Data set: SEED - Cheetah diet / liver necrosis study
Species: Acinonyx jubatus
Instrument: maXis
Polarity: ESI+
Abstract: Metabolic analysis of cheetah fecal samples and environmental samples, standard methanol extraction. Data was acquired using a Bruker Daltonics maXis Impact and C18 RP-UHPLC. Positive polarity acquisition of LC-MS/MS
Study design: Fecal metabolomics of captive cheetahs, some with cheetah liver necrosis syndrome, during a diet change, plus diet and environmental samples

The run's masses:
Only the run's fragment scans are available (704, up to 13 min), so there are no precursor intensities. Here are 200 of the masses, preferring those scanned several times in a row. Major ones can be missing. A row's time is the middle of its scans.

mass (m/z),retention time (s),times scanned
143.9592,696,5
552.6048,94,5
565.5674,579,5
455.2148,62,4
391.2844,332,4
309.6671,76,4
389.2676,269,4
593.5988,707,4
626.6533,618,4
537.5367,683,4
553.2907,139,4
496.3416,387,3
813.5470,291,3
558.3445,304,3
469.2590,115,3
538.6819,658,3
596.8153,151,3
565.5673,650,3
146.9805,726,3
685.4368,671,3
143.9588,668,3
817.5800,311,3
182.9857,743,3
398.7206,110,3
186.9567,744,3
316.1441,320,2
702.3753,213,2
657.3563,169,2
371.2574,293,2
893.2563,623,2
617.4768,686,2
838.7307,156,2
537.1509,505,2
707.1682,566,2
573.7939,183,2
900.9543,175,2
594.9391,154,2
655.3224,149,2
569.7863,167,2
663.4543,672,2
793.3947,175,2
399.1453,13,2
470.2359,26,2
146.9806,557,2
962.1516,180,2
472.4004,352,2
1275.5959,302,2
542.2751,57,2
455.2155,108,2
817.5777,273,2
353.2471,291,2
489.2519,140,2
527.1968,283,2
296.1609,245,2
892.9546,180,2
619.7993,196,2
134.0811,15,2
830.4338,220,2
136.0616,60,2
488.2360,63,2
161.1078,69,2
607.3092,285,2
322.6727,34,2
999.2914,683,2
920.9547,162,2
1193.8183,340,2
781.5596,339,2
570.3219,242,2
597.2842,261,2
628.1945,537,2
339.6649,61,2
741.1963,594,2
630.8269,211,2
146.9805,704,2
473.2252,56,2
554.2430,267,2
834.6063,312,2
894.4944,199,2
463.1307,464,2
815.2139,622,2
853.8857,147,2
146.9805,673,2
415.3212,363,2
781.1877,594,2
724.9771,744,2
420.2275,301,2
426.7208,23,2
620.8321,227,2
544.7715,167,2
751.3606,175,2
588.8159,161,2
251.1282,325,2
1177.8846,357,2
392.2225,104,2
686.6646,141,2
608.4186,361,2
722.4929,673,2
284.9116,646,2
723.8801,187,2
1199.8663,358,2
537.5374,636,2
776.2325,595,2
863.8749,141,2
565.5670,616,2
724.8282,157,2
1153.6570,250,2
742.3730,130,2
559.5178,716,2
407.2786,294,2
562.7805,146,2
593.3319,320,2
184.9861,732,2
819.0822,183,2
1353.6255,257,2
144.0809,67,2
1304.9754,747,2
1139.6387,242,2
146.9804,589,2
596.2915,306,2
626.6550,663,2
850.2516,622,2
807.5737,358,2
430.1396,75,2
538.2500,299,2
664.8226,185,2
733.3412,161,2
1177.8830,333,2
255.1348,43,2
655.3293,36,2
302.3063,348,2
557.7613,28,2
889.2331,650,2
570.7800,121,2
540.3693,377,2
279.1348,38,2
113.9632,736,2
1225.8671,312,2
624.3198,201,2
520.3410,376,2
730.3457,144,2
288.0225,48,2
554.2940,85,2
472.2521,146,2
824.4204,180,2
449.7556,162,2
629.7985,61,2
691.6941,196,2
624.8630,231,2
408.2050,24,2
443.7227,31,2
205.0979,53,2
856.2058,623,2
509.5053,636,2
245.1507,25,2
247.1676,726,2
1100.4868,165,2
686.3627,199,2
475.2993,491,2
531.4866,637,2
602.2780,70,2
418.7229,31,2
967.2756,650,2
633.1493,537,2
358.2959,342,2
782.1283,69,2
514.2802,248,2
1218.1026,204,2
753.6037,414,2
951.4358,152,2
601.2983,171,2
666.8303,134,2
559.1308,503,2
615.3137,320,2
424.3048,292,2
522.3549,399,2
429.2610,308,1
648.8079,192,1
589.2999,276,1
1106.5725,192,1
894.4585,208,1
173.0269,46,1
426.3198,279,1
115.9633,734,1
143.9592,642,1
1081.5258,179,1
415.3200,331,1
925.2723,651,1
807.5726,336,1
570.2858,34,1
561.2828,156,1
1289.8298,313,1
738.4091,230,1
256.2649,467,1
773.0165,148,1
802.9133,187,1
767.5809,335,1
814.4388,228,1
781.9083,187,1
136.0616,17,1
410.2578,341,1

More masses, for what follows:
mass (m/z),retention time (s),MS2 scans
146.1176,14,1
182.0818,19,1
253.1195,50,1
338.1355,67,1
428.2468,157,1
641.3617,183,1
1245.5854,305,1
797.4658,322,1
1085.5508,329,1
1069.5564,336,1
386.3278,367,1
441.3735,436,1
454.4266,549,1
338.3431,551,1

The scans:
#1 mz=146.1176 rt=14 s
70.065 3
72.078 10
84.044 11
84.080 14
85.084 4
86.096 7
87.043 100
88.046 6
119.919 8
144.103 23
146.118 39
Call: Losses from the precursor: C3H9N to 87.043. Assigned product ions: 87.043 C4H7O2+, 86.096 C5H12N+, 84.080 C5H10N+, 84.044 C4H6NO+. [M]+ of C7H16NO2; best candidate, uncertain: Acetylcholine, CC(=O)OCC[N+](C)(C)C. Confidence 0.56.
Possible structures for C7H16NO2 [M]+ (probability): Acetylcholine, CC(=O)OCC[N+](C)(C)C 0.56; Deoxycarnitine, C[N+](C)(C)CCCC(=O)O 0.09; something else 0.35

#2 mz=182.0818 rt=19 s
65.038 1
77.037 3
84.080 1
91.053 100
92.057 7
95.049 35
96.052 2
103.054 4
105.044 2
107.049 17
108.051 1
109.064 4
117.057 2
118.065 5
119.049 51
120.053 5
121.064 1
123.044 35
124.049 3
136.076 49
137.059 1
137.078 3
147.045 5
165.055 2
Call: The precursor loses CH2O2 (formic acid (or H2O + CO)) to 136.076. Marker ions: 136.076 tyrosine immonium, 91.053 benzyl/tropylium. Putatively Tyrosine (C9H11NO3, [M+H]+): NC(Cc1ccc(O)cc1)C(=O)O

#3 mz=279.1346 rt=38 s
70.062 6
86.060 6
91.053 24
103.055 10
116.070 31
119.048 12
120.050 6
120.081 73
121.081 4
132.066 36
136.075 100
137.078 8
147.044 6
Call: Characteristic ions: 136.075 tyrosine immonium, 120.081 phenylalanine immonium. [M+H]+ of C14H18N2O4. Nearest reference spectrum tyrosyl-proline, OC(=O)C1CCCN1C(=O)C(N)Cc1ccc(O)cc1; the fit is partial, so an isomer is as likely.

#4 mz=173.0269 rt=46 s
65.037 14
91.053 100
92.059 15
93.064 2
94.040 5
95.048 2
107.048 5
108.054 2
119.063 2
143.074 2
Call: Assigned ions: 107.048 C7H7O+, 91.053 C7H7+, 65.037 C5H5+. p-Toluenesulfonic acid, C7H8O3S, [M+H]+, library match (level 2). SMILES Cc1ccc(S(=O)(=O)O)cc1

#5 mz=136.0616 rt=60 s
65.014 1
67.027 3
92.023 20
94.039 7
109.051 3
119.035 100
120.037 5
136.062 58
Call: Peaks explained: 119.035 C5H3N4+, 109.051 C4H5N4+, 94.039 C4H4N3+, 92.023 C4H2N3+, 67.027 C3H3N2+. Level 2: Adenine | C5H5N5 | [M+H]+ | Nc1ncnc2[nH]cnc12 Isomers are not excluded.

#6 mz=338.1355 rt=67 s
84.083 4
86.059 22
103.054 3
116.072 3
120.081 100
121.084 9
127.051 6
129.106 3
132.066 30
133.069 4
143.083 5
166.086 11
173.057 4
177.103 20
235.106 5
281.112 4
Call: Peaks explained: 177.103 C10H13N2O+, 166.086 C9H12NO2+, 132.066 C5H10NO3+, 127.051 C5H7N2O2+, 120.081 C8H10N+, 86.059 C4H8NO+. [M+H]+ of C15H19N3O6; a weak lead is Gly-Asp-Phe, NCC(=O)NC(CC(=O)O)C(=O)NC(Cc1ccccc1)C(=O)O or something close to it. Confidence 0.52.
Possible structures for C15H19N3O6 [M+H]+ (probability): Gly-Asp-Phe, NCC(=O)NC(CC(=O)O)C(=O)NC(Cc1ccccc1)C(=O)O 0.32; something else 0.68

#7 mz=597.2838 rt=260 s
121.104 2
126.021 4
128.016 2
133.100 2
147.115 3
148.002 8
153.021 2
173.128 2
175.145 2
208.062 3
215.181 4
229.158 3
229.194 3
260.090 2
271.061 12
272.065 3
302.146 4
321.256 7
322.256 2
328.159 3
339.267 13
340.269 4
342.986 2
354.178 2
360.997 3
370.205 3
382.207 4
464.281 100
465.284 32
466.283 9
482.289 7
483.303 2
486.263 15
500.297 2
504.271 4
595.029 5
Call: [M+NH4]+ of C26H45NO9S2; probably taurodeoxycholic acid 3-sulfate, CC(CCC(=O)NCCS(=O)(=O)O)C1CCC2C3CCC4CC(OS(=O)(=O)O)CCC4(C)C3CC(O)C12C or a near isomer. Confidence 0.78.
Possible structures for C26H45NO9S2 [M+NH4]+ (probability): taurodeoxycholic acid 3-sulfate, CC(CCC(=O)NCCS(=O)(=O)O)C1CCC2C3CCC4CC(OS(=O)(=O)O)CCC4(C)C3CC(O)C12C 0.45; Taurochenodeoxycholic acid 3-sulfate, CC(CCC(=O)NCCS(=O)(=O)O)C1CCC2C3C(O)CC4CC(OS(=O)(=O)O)CCC4(C)C3CCC12C 0.21; Taurochenodeoxycholic acid 7-sulfate, CC(CCC(=O)NCCS(=O)(=O)O)C1CCC2C3C(OS(=O)(=O)O)CC4CC(O)CCC4(C)C3CCC12C 0.04; something else 0.30

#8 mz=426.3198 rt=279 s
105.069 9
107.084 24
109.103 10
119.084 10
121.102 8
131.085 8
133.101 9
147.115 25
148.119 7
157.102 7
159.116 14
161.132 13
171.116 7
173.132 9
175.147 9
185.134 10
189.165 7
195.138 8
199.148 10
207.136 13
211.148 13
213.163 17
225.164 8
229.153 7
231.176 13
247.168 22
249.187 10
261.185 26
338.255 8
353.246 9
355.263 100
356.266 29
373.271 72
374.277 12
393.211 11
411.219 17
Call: Peaks explained: 373.271 C24H37O3+, 355.263 C24H35O2+. [M+NH4]+ of C24H40O5; a weak lead is cholic acid, CC(CCC(=O)O)C1CCC2C3C(O)CC4CC(O)CCC4(C)C3CC(O)C12C or something close to it. Confidence 0.59.

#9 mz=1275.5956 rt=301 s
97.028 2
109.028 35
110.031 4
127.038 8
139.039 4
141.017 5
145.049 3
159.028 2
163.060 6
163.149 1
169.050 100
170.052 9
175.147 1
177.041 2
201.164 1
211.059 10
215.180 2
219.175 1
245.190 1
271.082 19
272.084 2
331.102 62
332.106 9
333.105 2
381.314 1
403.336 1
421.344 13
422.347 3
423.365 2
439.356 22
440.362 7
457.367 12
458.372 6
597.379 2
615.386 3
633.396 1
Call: Assigned product ions: 331.102 C14H19O9+, 169.050 C8H9O4+, 109.028 C6H5O2+. [M+H]+ of C61H94O28; probably Soyasaponin Af, CC(=O)OCC1OC(OC2C(O)COC(OC3C(O)C(C)(C)CC4C5=CCC6C7(C)CCC(OC8OC(C(=O)O)C(O)C(O)C8OC8OC(CO)C(O)C(O)C8O)C(C)(CO)C7CCC6(C)C5(C)CCC43C)C2O)C(OC(C)=O)C(OC(C)=O)C1OC(C)=O or a near isomer. Confidence 0.78. Class: Organooxygen compounds.

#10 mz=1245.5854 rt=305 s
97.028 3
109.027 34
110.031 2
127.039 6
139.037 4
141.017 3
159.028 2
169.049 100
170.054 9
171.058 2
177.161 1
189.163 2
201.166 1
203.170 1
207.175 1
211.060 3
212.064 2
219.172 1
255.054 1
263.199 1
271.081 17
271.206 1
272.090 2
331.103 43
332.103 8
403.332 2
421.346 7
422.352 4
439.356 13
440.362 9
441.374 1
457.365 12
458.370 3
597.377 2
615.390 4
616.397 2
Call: Assigned product ions: 331.103 C14H19O9+, 169.049 C8H9O4+, 109.027 C6H5O2+. [M+H]+ of C60H92O27; a weak lead is Soyasaponin Ah, CC(=O)OCC1OC(OC2C(O)COC(OC3C(O)C(C)(C)CC4C5=CCC6C7(C)CCC(OC8OC(C(=O)O)C(O)C(O)C8OC8OCC(O)C(O)C8O)C(C)(CO)C7CCC6(C)C5(C)CCC43C)C2O)C(OC(C)=O)C(OC(C)=O)C1OC(C)=O or something close to it. Confidence 0.69.

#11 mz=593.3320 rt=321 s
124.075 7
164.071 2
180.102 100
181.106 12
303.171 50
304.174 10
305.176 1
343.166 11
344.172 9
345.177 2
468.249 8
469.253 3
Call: Peaks explained: 344.172 C22H22N3O+, 180.102 C10H14NO2+, 124.075 C7H10NO+. [M+H]+ of C33H44N4O6; best candidate, uncertain: Urobilinogen, CCC1=C(C)C(Cc2[nH]c(Cc3[nH]c(CC4NC(=O)C(C)=C4CC)c(C)c3CCC(=O)O)c(CCC(=O)O)c2C)NC1=O. Confidence 0.65.
Possible structures for C33H44N4O6 [M+H]+ (probability): Urobilinogen, CCC1=C(C)C(Cc2[nH]c(Cc3[nH]c(CC4NC(=O)C(C)=C4CC)c(C)c3CCC(=O)O)c(CCC(=O)O)c2C)NC1=O 0.65; CCC1=C(C)C(Cc2[nH]c(Cc3[nH]c(CC4NC(=O)C(CC)=C4C)c(C)c3CCC(=O)O)c(CCC(=O)O)c2C)NC1=O 0.06; something else 0.29

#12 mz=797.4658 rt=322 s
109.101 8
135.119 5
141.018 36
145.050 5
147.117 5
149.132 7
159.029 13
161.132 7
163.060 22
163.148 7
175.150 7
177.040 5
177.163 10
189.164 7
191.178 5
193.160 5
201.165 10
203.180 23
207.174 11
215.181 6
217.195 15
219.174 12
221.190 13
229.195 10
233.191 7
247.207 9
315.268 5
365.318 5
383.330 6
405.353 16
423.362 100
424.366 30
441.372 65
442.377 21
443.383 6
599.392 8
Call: Fragment formulas: 441.372 C30H49O2+, 423.362 C30H47O+, 141.018 C6H5O4+. [M+H]+ of C42H68O14; a weak lead is Soyasaponin III, CC1(C)CC(O)C2(C)CCC3(C)C(=CCC4C5(C)CCC(OC6OC(C(=O)O)C(O)C(O)C6OC6OC(CO)C(O)C(O)C6O)C(C)(CO)C5CCC43C)C2C1 or something close to it. Confidence 0.69.

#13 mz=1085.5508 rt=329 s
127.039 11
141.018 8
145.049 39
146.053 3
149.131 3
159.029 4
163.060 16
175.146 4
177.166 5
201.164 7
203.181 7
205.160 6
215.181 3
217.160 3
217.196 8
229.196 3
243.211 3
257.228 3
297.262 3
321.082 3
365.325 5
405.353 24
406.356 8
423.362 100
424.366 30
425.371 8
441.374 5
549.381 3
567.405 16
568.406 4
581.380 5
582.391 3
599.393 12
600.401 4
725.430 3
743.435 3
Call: Peaks explained: 423.362 C30H47O+, 145.049 C6H9O4+. [M+H]+ of C54H84O22; a weak lead is CC1=C(O)C(=O)CC(OC2CC(C)(C)CC3C4=CCC5C6(C)CCC(OC7OC(C(=O)O)C(O)C(O)C7OC7OC(CO)C(O)C(O)C7OC7OC(CO)C(O)C(O)C7O)C(C)(CO)C6CCC5(C)C4(C)CCC23C)O1 or something close to it. Confidence 0.70.

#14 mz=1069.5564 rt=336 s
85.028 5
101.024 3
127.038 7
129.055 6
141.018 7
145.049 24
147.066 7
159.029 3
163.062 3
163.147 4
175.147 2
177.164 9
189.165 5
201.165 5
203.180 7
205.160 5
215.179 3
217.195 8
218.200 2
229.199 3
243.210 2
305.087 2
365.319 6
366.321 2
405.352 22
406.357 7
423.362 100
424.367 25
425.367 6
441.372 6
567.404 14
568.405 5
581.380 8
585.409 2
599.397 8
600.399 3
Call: Fragment formulas: 423.362 C30H47O+, 177.164 C13H21+, 145.049 C6H9O4+. [M+H]+ of C54H84O21; probably Soyasaponin bg, CC1=C(O)C(=O)CC(OC2CC(C)(C)CC3C4=CCC5C6(C)CCC(OC7OC(C(=O)O)C(O)C(O)C7OC7OC(CO)C(O)C(O)C7OC7OC(C)C(O)C(O)C7O)C(C)(CO)C6CCC5(C)C4(C)CCC23C)O1 or a near isomer. Confidence 0.71.

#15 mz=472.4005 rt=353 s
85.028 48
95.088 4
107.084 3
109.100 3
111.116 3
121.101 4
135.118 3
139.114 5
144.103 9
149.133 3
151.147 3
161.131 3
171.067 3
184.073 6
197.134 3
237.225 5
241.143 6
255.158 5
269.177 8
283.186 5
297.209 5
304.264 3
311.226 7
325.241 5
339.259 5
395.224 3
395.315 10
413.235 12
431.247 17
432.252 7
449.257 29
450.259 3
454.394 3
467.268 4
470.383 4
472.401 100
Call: Fragment formulas: 395.315 C24H43O4+, 144.103 C7H14NO2+, 85.028 C4H5O2+. Lipid: CAR 20:0;O (C27H53NO5, [M+H]+). Only the carbons, unsaturation and extra oxygens of the chain are known.

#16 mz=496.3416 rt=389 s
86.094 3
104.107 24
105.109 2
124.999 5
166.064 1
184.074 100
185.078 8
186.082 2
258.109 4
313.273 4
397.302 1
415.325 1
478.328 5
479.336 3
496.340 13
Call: Lipid: LPC 16:0 (C24H50NO7P, [M+H]+).

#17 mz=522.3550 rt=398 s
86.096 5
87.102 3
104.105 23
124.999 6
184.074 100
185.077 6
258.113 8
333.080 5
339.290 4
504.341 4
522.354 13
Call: Peaks explained: 124.999 C2H6O4P+, 104.105 C5H14NO+, 86.096 C5H12N+. LPC 18:1, C26H52NO7P, [M+H]+; lysophosphatidylcholine by its class-specific fragments. Double-bond position and branching are not determined.

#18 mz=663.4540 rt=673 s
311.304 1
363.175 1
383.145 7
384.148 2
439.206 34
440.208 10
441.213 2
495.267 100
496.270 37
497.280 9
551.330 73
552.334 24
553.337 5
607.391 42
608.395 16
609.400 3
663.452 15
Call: Assigned ions: 551.330 C34H48O4P+, 495.267 C30H40O4P+. Putatively Tris(2,4-di-tert-butylphenyl)phosphate (C42H63O4P, [M+H]+): CC(C)(C)c1ccc(OP(=O)(Oc2ccc(C(C)(C)C)cc2C(C)(C)C)Oc2ccc(C(C)(C)C)cc2C(C)(C)C)c(C(C)(C)C)c1

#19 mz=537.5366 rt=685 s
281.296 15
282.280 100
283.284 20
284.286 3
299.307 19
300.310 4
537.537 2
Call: Fragments: 299.307 C18H39N2O+, 282.280 C18H36NO+, 281.296 C18H37N2+. [M+H]+ of C34H68N2O2; a weak lead is N-[2-(hexadecanoylamino)ethyl]hexadecanamide, CCCCCCCCCCCCCCCC(=O)NCCNC(=O)CCCCCCCCCCCCCCC or something close to it. Confidence 0.68.

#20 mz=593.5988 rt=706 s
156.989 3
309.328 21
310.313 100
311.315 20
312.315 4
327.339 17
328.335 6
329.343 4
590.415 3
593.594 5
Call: [M+H]+ of C38H76N2O2; probably CCCCCCCCCCCCCCCCCC(=O)NCCNC(=O)CCCCCCCCCCCCCCCCC or a near isomer. Confidence 0.75.

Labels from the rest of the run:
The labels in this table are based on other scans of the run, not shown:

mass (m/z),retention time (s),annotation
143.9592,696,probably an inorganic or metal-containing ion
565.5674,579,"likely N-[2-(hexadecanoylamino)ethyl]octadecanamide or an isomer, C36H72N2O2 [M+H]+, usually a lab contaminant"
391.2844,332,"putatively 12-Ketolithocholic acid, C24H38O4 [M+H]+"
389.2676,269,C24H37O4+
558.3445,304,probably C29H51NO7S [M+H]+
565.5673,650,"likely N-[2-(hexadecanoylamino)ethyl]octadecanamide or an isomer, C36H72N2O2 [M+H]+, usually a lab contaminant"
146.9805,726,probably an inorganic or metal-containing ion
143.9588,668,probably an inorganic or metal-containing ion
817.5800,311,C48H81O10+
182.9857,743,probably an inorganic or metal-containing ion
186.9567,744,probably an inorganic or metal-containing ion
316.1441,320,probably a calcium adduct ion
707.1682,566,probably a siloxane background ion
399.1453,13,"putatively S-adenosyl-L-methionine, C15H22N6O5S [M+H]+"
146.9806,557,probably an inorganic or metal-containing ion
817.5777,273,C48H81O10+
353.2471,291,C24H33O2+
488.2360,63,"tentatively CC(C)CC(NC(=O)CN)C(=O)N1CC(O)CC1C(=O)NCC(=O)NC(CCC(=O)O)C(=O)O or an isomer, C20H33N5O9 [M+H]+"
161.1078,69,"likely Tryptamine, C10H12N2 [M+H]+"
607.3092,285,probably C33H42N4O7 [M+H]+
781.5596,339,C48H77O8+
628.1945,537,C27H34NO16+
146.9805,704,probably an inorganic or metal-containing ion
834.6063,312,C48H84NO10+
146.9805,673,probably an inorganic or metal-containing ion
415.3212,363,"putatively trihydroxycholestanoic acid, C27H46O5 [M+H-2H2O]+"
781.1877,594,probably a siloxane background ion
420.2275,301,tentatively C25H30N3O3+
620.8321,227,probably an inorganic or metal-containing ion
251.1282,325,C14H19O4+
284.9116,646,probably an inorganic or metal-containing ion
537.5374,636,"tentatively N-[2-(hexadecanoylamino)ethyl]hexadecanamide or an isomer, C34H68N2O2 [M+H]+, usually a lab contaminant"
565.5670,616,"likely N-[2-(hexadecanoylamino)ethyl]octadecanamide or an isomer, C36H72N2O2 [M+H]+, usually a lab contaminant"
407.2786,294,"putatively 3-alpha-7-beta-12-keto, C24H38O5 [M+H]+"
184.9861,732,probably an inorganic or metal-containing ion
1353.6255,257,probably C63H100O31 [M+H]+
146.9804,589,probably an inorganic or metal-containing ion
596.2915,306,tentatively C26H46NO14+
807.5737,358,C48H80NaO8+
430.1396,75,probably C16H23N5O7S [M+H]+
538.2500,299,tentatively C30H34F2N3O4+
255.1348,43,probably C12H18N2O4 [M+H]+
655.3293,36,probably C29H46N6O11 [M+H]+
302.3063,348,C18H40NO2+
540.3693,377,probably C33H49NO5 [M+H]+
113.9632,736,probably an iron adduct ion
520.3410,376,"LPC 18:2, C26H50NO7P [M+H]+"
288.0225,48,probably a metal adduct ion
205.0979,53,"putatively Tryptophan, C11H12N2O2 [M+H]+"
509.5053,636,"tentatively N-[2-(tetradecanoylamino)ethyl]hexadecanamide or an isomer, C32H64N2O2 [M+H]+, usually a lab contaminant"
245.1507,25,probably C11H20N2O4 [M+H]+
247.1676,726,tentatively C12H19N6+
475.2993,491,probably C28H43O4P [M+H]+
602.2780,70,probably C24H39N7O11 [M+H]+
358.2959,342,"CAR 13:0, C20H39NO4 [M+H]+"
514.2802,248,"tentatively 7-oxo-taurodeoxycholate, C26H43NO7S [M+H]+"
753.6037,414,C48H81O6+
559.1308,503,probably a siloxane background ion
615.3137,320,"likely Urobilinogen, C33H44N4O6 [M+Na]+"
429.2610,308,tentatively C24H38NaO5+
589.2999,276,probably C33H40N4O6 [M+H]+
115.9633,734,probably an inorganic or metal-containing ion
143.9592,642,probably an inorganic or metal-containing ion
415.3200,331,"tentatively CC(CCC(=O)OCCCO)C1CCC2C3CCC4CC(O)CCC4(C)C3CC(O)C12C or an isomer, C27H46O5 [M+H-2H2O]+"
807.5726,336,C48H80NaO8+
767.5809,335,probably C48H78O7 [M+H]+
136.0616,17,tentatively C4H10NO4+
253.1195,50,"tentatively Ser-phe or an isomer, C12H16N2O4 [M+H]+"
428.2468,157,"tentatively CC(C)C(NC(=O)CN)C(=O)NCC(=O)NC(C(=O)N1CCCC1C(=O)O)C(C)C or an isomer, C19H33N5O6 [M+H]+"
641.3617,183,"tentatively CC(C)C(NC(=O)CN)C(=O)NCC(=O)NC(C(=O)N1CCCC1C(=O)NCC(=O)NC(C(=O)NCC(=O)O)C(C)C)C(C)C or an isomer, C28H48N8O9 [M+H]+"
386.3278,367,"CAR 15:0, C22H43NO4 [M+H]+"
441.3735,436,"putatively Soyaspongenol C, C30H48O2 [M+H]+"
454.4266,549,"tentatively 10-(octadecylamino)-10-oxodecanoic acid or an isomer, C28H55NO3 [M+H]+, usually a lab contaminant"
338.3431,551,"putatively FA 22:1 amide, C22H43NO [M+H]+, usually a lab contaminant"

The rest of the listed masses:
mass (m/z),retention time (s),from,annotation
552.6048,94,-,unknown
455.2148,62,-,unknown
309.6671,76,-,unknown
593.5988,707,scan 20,"likely CCCCCCCCCCCCCCCCCC(=O)NCCNC(=O)CCCCCCCCCCCCCCCCC or an isomer, C38H76N2O2 [M+H]+, usually a lab contaminant"
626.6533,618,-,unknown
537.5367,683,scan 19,"tentatively N-[2-(hexadecanoylamino)ethyl]hexadecanamide or an isomer, C34H68N2O2 [M+H]+, usually a lab contaminant"
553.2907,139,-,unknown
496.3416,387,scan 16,"LPC 16:0, C24H50NO7P [M+H]+"
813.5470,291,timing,probably [2M+H]+ of the molecule that gives 407.2786 (putatively 3-alpha-7-beta-12-keto)
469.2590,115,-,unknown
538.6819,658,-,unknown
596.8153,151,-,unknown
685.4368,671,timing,"probably [M+Na]+ of the molecule that gives 663.4543 (putatively Tris(2,4-di-tert-butylphenyl)phosphate), usually a lab contaminant"
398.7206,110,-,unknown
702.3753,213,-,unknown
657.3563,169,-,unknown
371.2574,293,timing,probably [M+H-2H2O]+ of the molecule that gives 407.2786 (putatively 3-alpha-7-beta-12-keto)
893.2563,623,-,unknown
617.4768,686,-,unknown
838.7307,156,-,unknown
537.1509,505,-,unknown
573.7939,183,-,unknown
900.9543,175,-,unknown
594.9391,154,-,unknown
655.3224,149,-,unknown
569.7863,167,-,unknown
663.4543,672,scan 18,"putatively Tris(2,4-di-tert-butylphenyl)phosphate, C42H63O4P [M+H]+, usually a lab contaminant"
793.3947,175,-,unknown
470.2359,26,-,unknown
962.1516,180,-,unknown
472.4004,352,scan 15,"CAR 20:0;O, C27H53NO5 [M+H]+"
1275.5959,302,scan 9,"likely Soyasaponin Af or an isomer, C61H94O28 [M+H]+"
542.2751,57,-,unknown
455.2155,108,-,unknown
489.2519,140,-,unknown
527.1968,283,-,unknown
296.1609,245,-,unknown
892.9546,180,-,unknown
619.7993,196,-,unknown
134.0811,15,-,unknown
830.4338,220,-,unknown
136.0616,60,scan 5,"putatively Adenine, C5H5N5 [M+H]+"
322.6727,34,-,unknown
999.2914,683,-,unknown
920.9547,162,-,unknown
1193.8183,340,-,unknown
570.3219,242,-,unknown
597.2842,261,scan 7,"likely taurodeoxycholic acid 3-sulfate or an isomer, C26H45NO9S2 [M+NH4]+"
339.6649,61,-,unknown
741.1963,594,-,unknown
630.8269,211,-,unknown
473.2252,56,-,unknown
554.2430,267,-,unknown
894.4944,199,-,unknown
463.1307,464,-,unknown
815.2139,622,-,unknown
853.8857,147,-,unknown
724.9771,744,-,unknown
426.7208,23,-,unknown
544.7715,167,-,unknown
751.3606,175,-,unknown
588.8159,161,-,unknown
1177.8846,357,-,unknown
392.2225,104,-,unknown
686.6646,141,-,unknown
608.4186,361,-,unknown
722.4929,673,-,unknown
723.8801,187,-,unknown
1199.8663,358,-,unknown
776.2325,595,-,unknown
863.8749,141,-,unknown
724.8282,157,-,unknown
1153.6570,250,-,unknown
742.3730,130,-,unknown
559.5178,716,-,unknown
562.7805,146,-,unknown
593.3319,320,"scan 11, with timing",probably [M+H]+ of the molecule that gives 615.3137 (likely Urobilinogen)
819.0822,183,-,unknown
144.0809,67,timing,probably [M+H-NH3]+ of the molecule that gives 161.1078 (likely Tryptamine)
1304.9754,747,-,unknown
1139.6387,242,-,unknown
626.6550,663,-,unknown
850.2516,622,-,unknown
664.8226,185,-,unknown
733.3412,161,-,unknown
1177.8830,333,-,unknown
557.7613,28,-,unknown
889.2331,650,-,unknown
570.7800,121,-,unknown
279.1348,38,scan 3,"tentatively tyrosyl-proline or an isomer, C14H18N2O4 [M+H]+"
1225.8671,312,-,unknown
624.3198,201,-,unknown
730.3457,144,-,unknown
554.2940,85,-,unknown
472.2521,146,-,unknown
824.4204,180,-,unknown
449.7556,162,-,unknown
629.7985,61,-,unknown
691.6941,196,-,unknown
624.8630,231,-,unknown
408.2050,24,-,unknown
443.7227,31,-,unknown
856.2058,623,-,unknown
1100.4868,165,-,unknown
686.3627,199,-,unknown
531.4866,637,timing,"probably [M+Na]+ of the molecule that gives 509.5053 (C32H64N2O2), usually a lab contaminant"
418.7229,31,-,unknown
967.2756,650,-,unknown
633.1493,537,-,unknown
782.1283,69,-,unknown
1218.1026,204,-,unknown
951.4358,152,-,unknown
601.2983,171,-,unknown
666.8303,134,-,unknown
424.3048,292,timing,probably [M+NH4]+ of the molecule that gives 407.2786 (putatively 3-alpha-7-beta-12-keto)
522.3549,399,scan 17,"LPC 18:1, C26H52NO7P [M+H]+"
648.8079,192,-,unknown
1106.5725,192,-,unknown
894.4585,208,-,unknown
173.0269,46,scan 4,"putatively p-Toluenesulfonic acid, C7H8O3S [M+H]+, usually a lab contaminant"
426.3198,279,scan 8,"tentatively cholic acid or an isomer, C24H40O5 [M+NH4]+"
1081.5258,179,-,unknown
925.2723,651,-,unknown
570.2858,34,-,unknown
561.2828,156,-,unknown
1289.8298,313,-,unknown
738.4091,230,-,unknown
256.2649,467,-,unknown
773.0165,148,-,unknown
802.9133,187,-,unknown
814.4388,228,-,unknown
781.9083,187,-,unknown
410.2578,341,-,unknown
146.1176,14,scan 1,"tentatively Acetylcholine, C7H16NO2 [M]+"
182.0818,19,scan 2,"putatively Tyrosine, C9H11NO3 [M+H]+"
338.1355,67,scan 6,"tentatively Gly-Asp-Phe or an isomer, C15H19N3O6 [M+H]+"
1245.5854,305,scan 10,"tentatively Soyasaponin Ah or an isomer, C60H92O27 [M+H]+"
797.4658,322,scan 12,"tentatively Soyasaponin III or an isomer, C42H68O14 [M+H]+"
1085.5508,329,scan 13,"tentatively CC1=C(O)C(=O)CC(OC2CC(C)(C)CC3C4=CCC5C6(C)CCC(OC7OC(C(=O)O)C(O)C(O)C7OC7OC(CO)C(O)C(O)C7OC7OC(CO)C(O)C(O)C7O)C(C)(CO)C6CCC5(C)C4(C)CCC23C)O1 or an isomer, C54H84O22 [M+H]+"
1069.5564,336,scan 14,"likely Soyasaponin bg or an isomer, C54H84O21 [M+H]+"

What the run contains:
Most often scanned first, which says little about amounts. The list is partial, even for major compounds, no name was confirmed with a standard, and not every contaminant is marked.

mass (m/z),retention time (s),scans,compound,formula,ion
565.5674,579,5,"likely N-[2-(hexadecanoylamino)ethyl]octadecanamide or an isomer, usually a lab contaminant",C36H72N2O2,[M+H]+
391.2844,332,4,putatively 12-Ketolithocholic acid,C24H38O4,[M+H]+
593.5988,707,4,"likely CCCCCCCCCCCCCCCCCC(=O)NCCNC(=O)CCCCCCCCCCCCCCCCC or an isomer, usually a lab contaminant",C38H76N2O2,[M+H]+
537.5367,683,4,"tentatively N-[2-(hexadecanoylamino)ethyl]hexadecanamide or an isomer, usually a lab contaminant",C34H68N2O2,[M+H]+
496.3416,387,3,LPC 16:0,C24H50NO7P,[M+H]+
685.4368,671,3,"putatively Tris(2,4-di-tert-butylphenyl)phosphate, usually a lab contaminant",C42H63O4P,probably [M+Na]+
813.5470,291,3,putatively 3-alpha-7-beta-12-keto,C24H38O5,probably [2M+H]+
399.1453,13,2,putatively S-adenosyl-L-methionine,C15H22N6O5S,[M+H]+
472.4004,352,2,CAR 20:0;O,C27H53NO5,[M+H]+
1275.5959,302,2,likely Soyasaponin Af or an isomer,C61H94O28,[M+H]+
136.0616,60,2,putatively Adenine,C5H5N5,[M+H]+
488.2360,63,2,tentatively CC(C)CC(NC(=O)CN)C(=O)N1CC(O)CC1C(=O)NCC(=O)NC(CCC(=O)O)C(=O)O or an isomer,C20H33N5O9,[M+H]+
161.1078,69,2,likely Tryptamine,C10H12N2,[M+H]+
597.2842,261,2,likely taurodeoxycholic acid 3-sulfate or an isomer,C26H45NO9S2,[M+NH4]+
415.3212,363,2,putatively trihydroxycholestanoic acid,C27H46O5,[M+H-2H2O]+
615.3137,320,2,likely Urobilinogen,C33H44N4O6,[M+Na]+
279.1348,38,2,tentatively tyrosyl-proline or an isomer,C14H18N2O4,[M+H]+
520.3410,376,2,LPC 18:2,C26H50NO7P,[M+H]+
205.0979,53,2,putatively Tryptophan,C11H12N2O2,[M+H]+
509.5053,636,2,"tentatively N-[2-(tetradecanoylamino)ethyl]hexadecanamide or an isomer, usually a lab contaminant",C32H64N2O2,[M+H]+
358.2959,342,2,CAR 13:0,C20H39NO4,[M+H]+
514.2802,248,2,tentatively 7-oxo-taurodeoxycholate,C26H43NO7S,[M+H]+
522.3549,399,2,LPC 18:1,C26H52NO7P,[M+H]+
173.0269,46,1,"putatively p-Toluenesulfonic acid, usually a lab contaminant",C7H8O3S,[M+H]+
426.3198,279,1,tentatively cholic acid or an isomer,C24H40O5,[M+NH4]+
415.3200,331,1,tentatively CC(CCC(=O)OCCCO)C1CCC2C3CCC4CC(O)CCC4(C)C3CC(O)C12C or an isomer,C27H46O5,[M+H-2H2O]+
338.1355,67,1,tentatively Gly-Asp-Phe or an isomer,C15H19N3O6,[M+H]+
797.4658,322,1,tentatively Soyasaponin III or an isomer,C42H68O14,[M+H]+
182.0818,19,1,putatively Tyrosine,C9H11NO3,[M+H]+
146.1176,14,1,tentatively Acetylcholine,C7H16NO2,[M]+
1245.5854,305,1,tentatively Soyasaponin Ah or an isomer,C60H92O27,[M+H]+
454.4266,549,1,"tentatively 10-(octadecylamino)-10-oxodecanoic acid or an isomer, usually a lab contaminant",C28H55NO3,[M+H]+
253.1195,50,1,tentatively Ser-phe or an isomer,C12H16N2O4,[M+H]+
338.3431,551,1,"putatively FA 22:1 amide, usually a lab contaminant",C22H43NO,[M+H]+
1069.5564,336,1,likely Soyasaponin bg or an isomer,C54H84O21,[M+H]+
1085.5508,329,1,tentatively CC1=C(O)C(=O)CC(OC2CC(C)(C)CC3C4=CCC5C6(C)CCC(OC7OC(C(=O)O)C(O)C(O)C7OC7OC(CO)C(O)C(O)C7OC7OC(CO)C(O)C(O)C7O)C(C)(CO)C6CCC5(C)C4(C)CCC23C)O1 or an isomer,C54H84O22,[M+H]+
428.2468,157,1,tentatively CC(C)C(NC(=O)CN)C(=O)NCC(=O)NC(C(=O)N1CCCC1C(=O)O)C(C)C or an isomer,C19H33N5O6,[M+H]+
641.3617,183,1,tentatively CC(C)C(NC(=O)CN)C(=O)NCC(=O)NC(C(=O)N1CCCC1C(=O)NCC(=O)NC(C(=O)NCC(=O)O)C(C)C)C(C)C or an isomer,C28H48N8O9,[M+H]+
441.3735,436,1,putatively Soyaspongenol C,C30H48O2,[M+H]+
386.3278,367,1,CAR 15:0,C22H43NO4,[M+H]+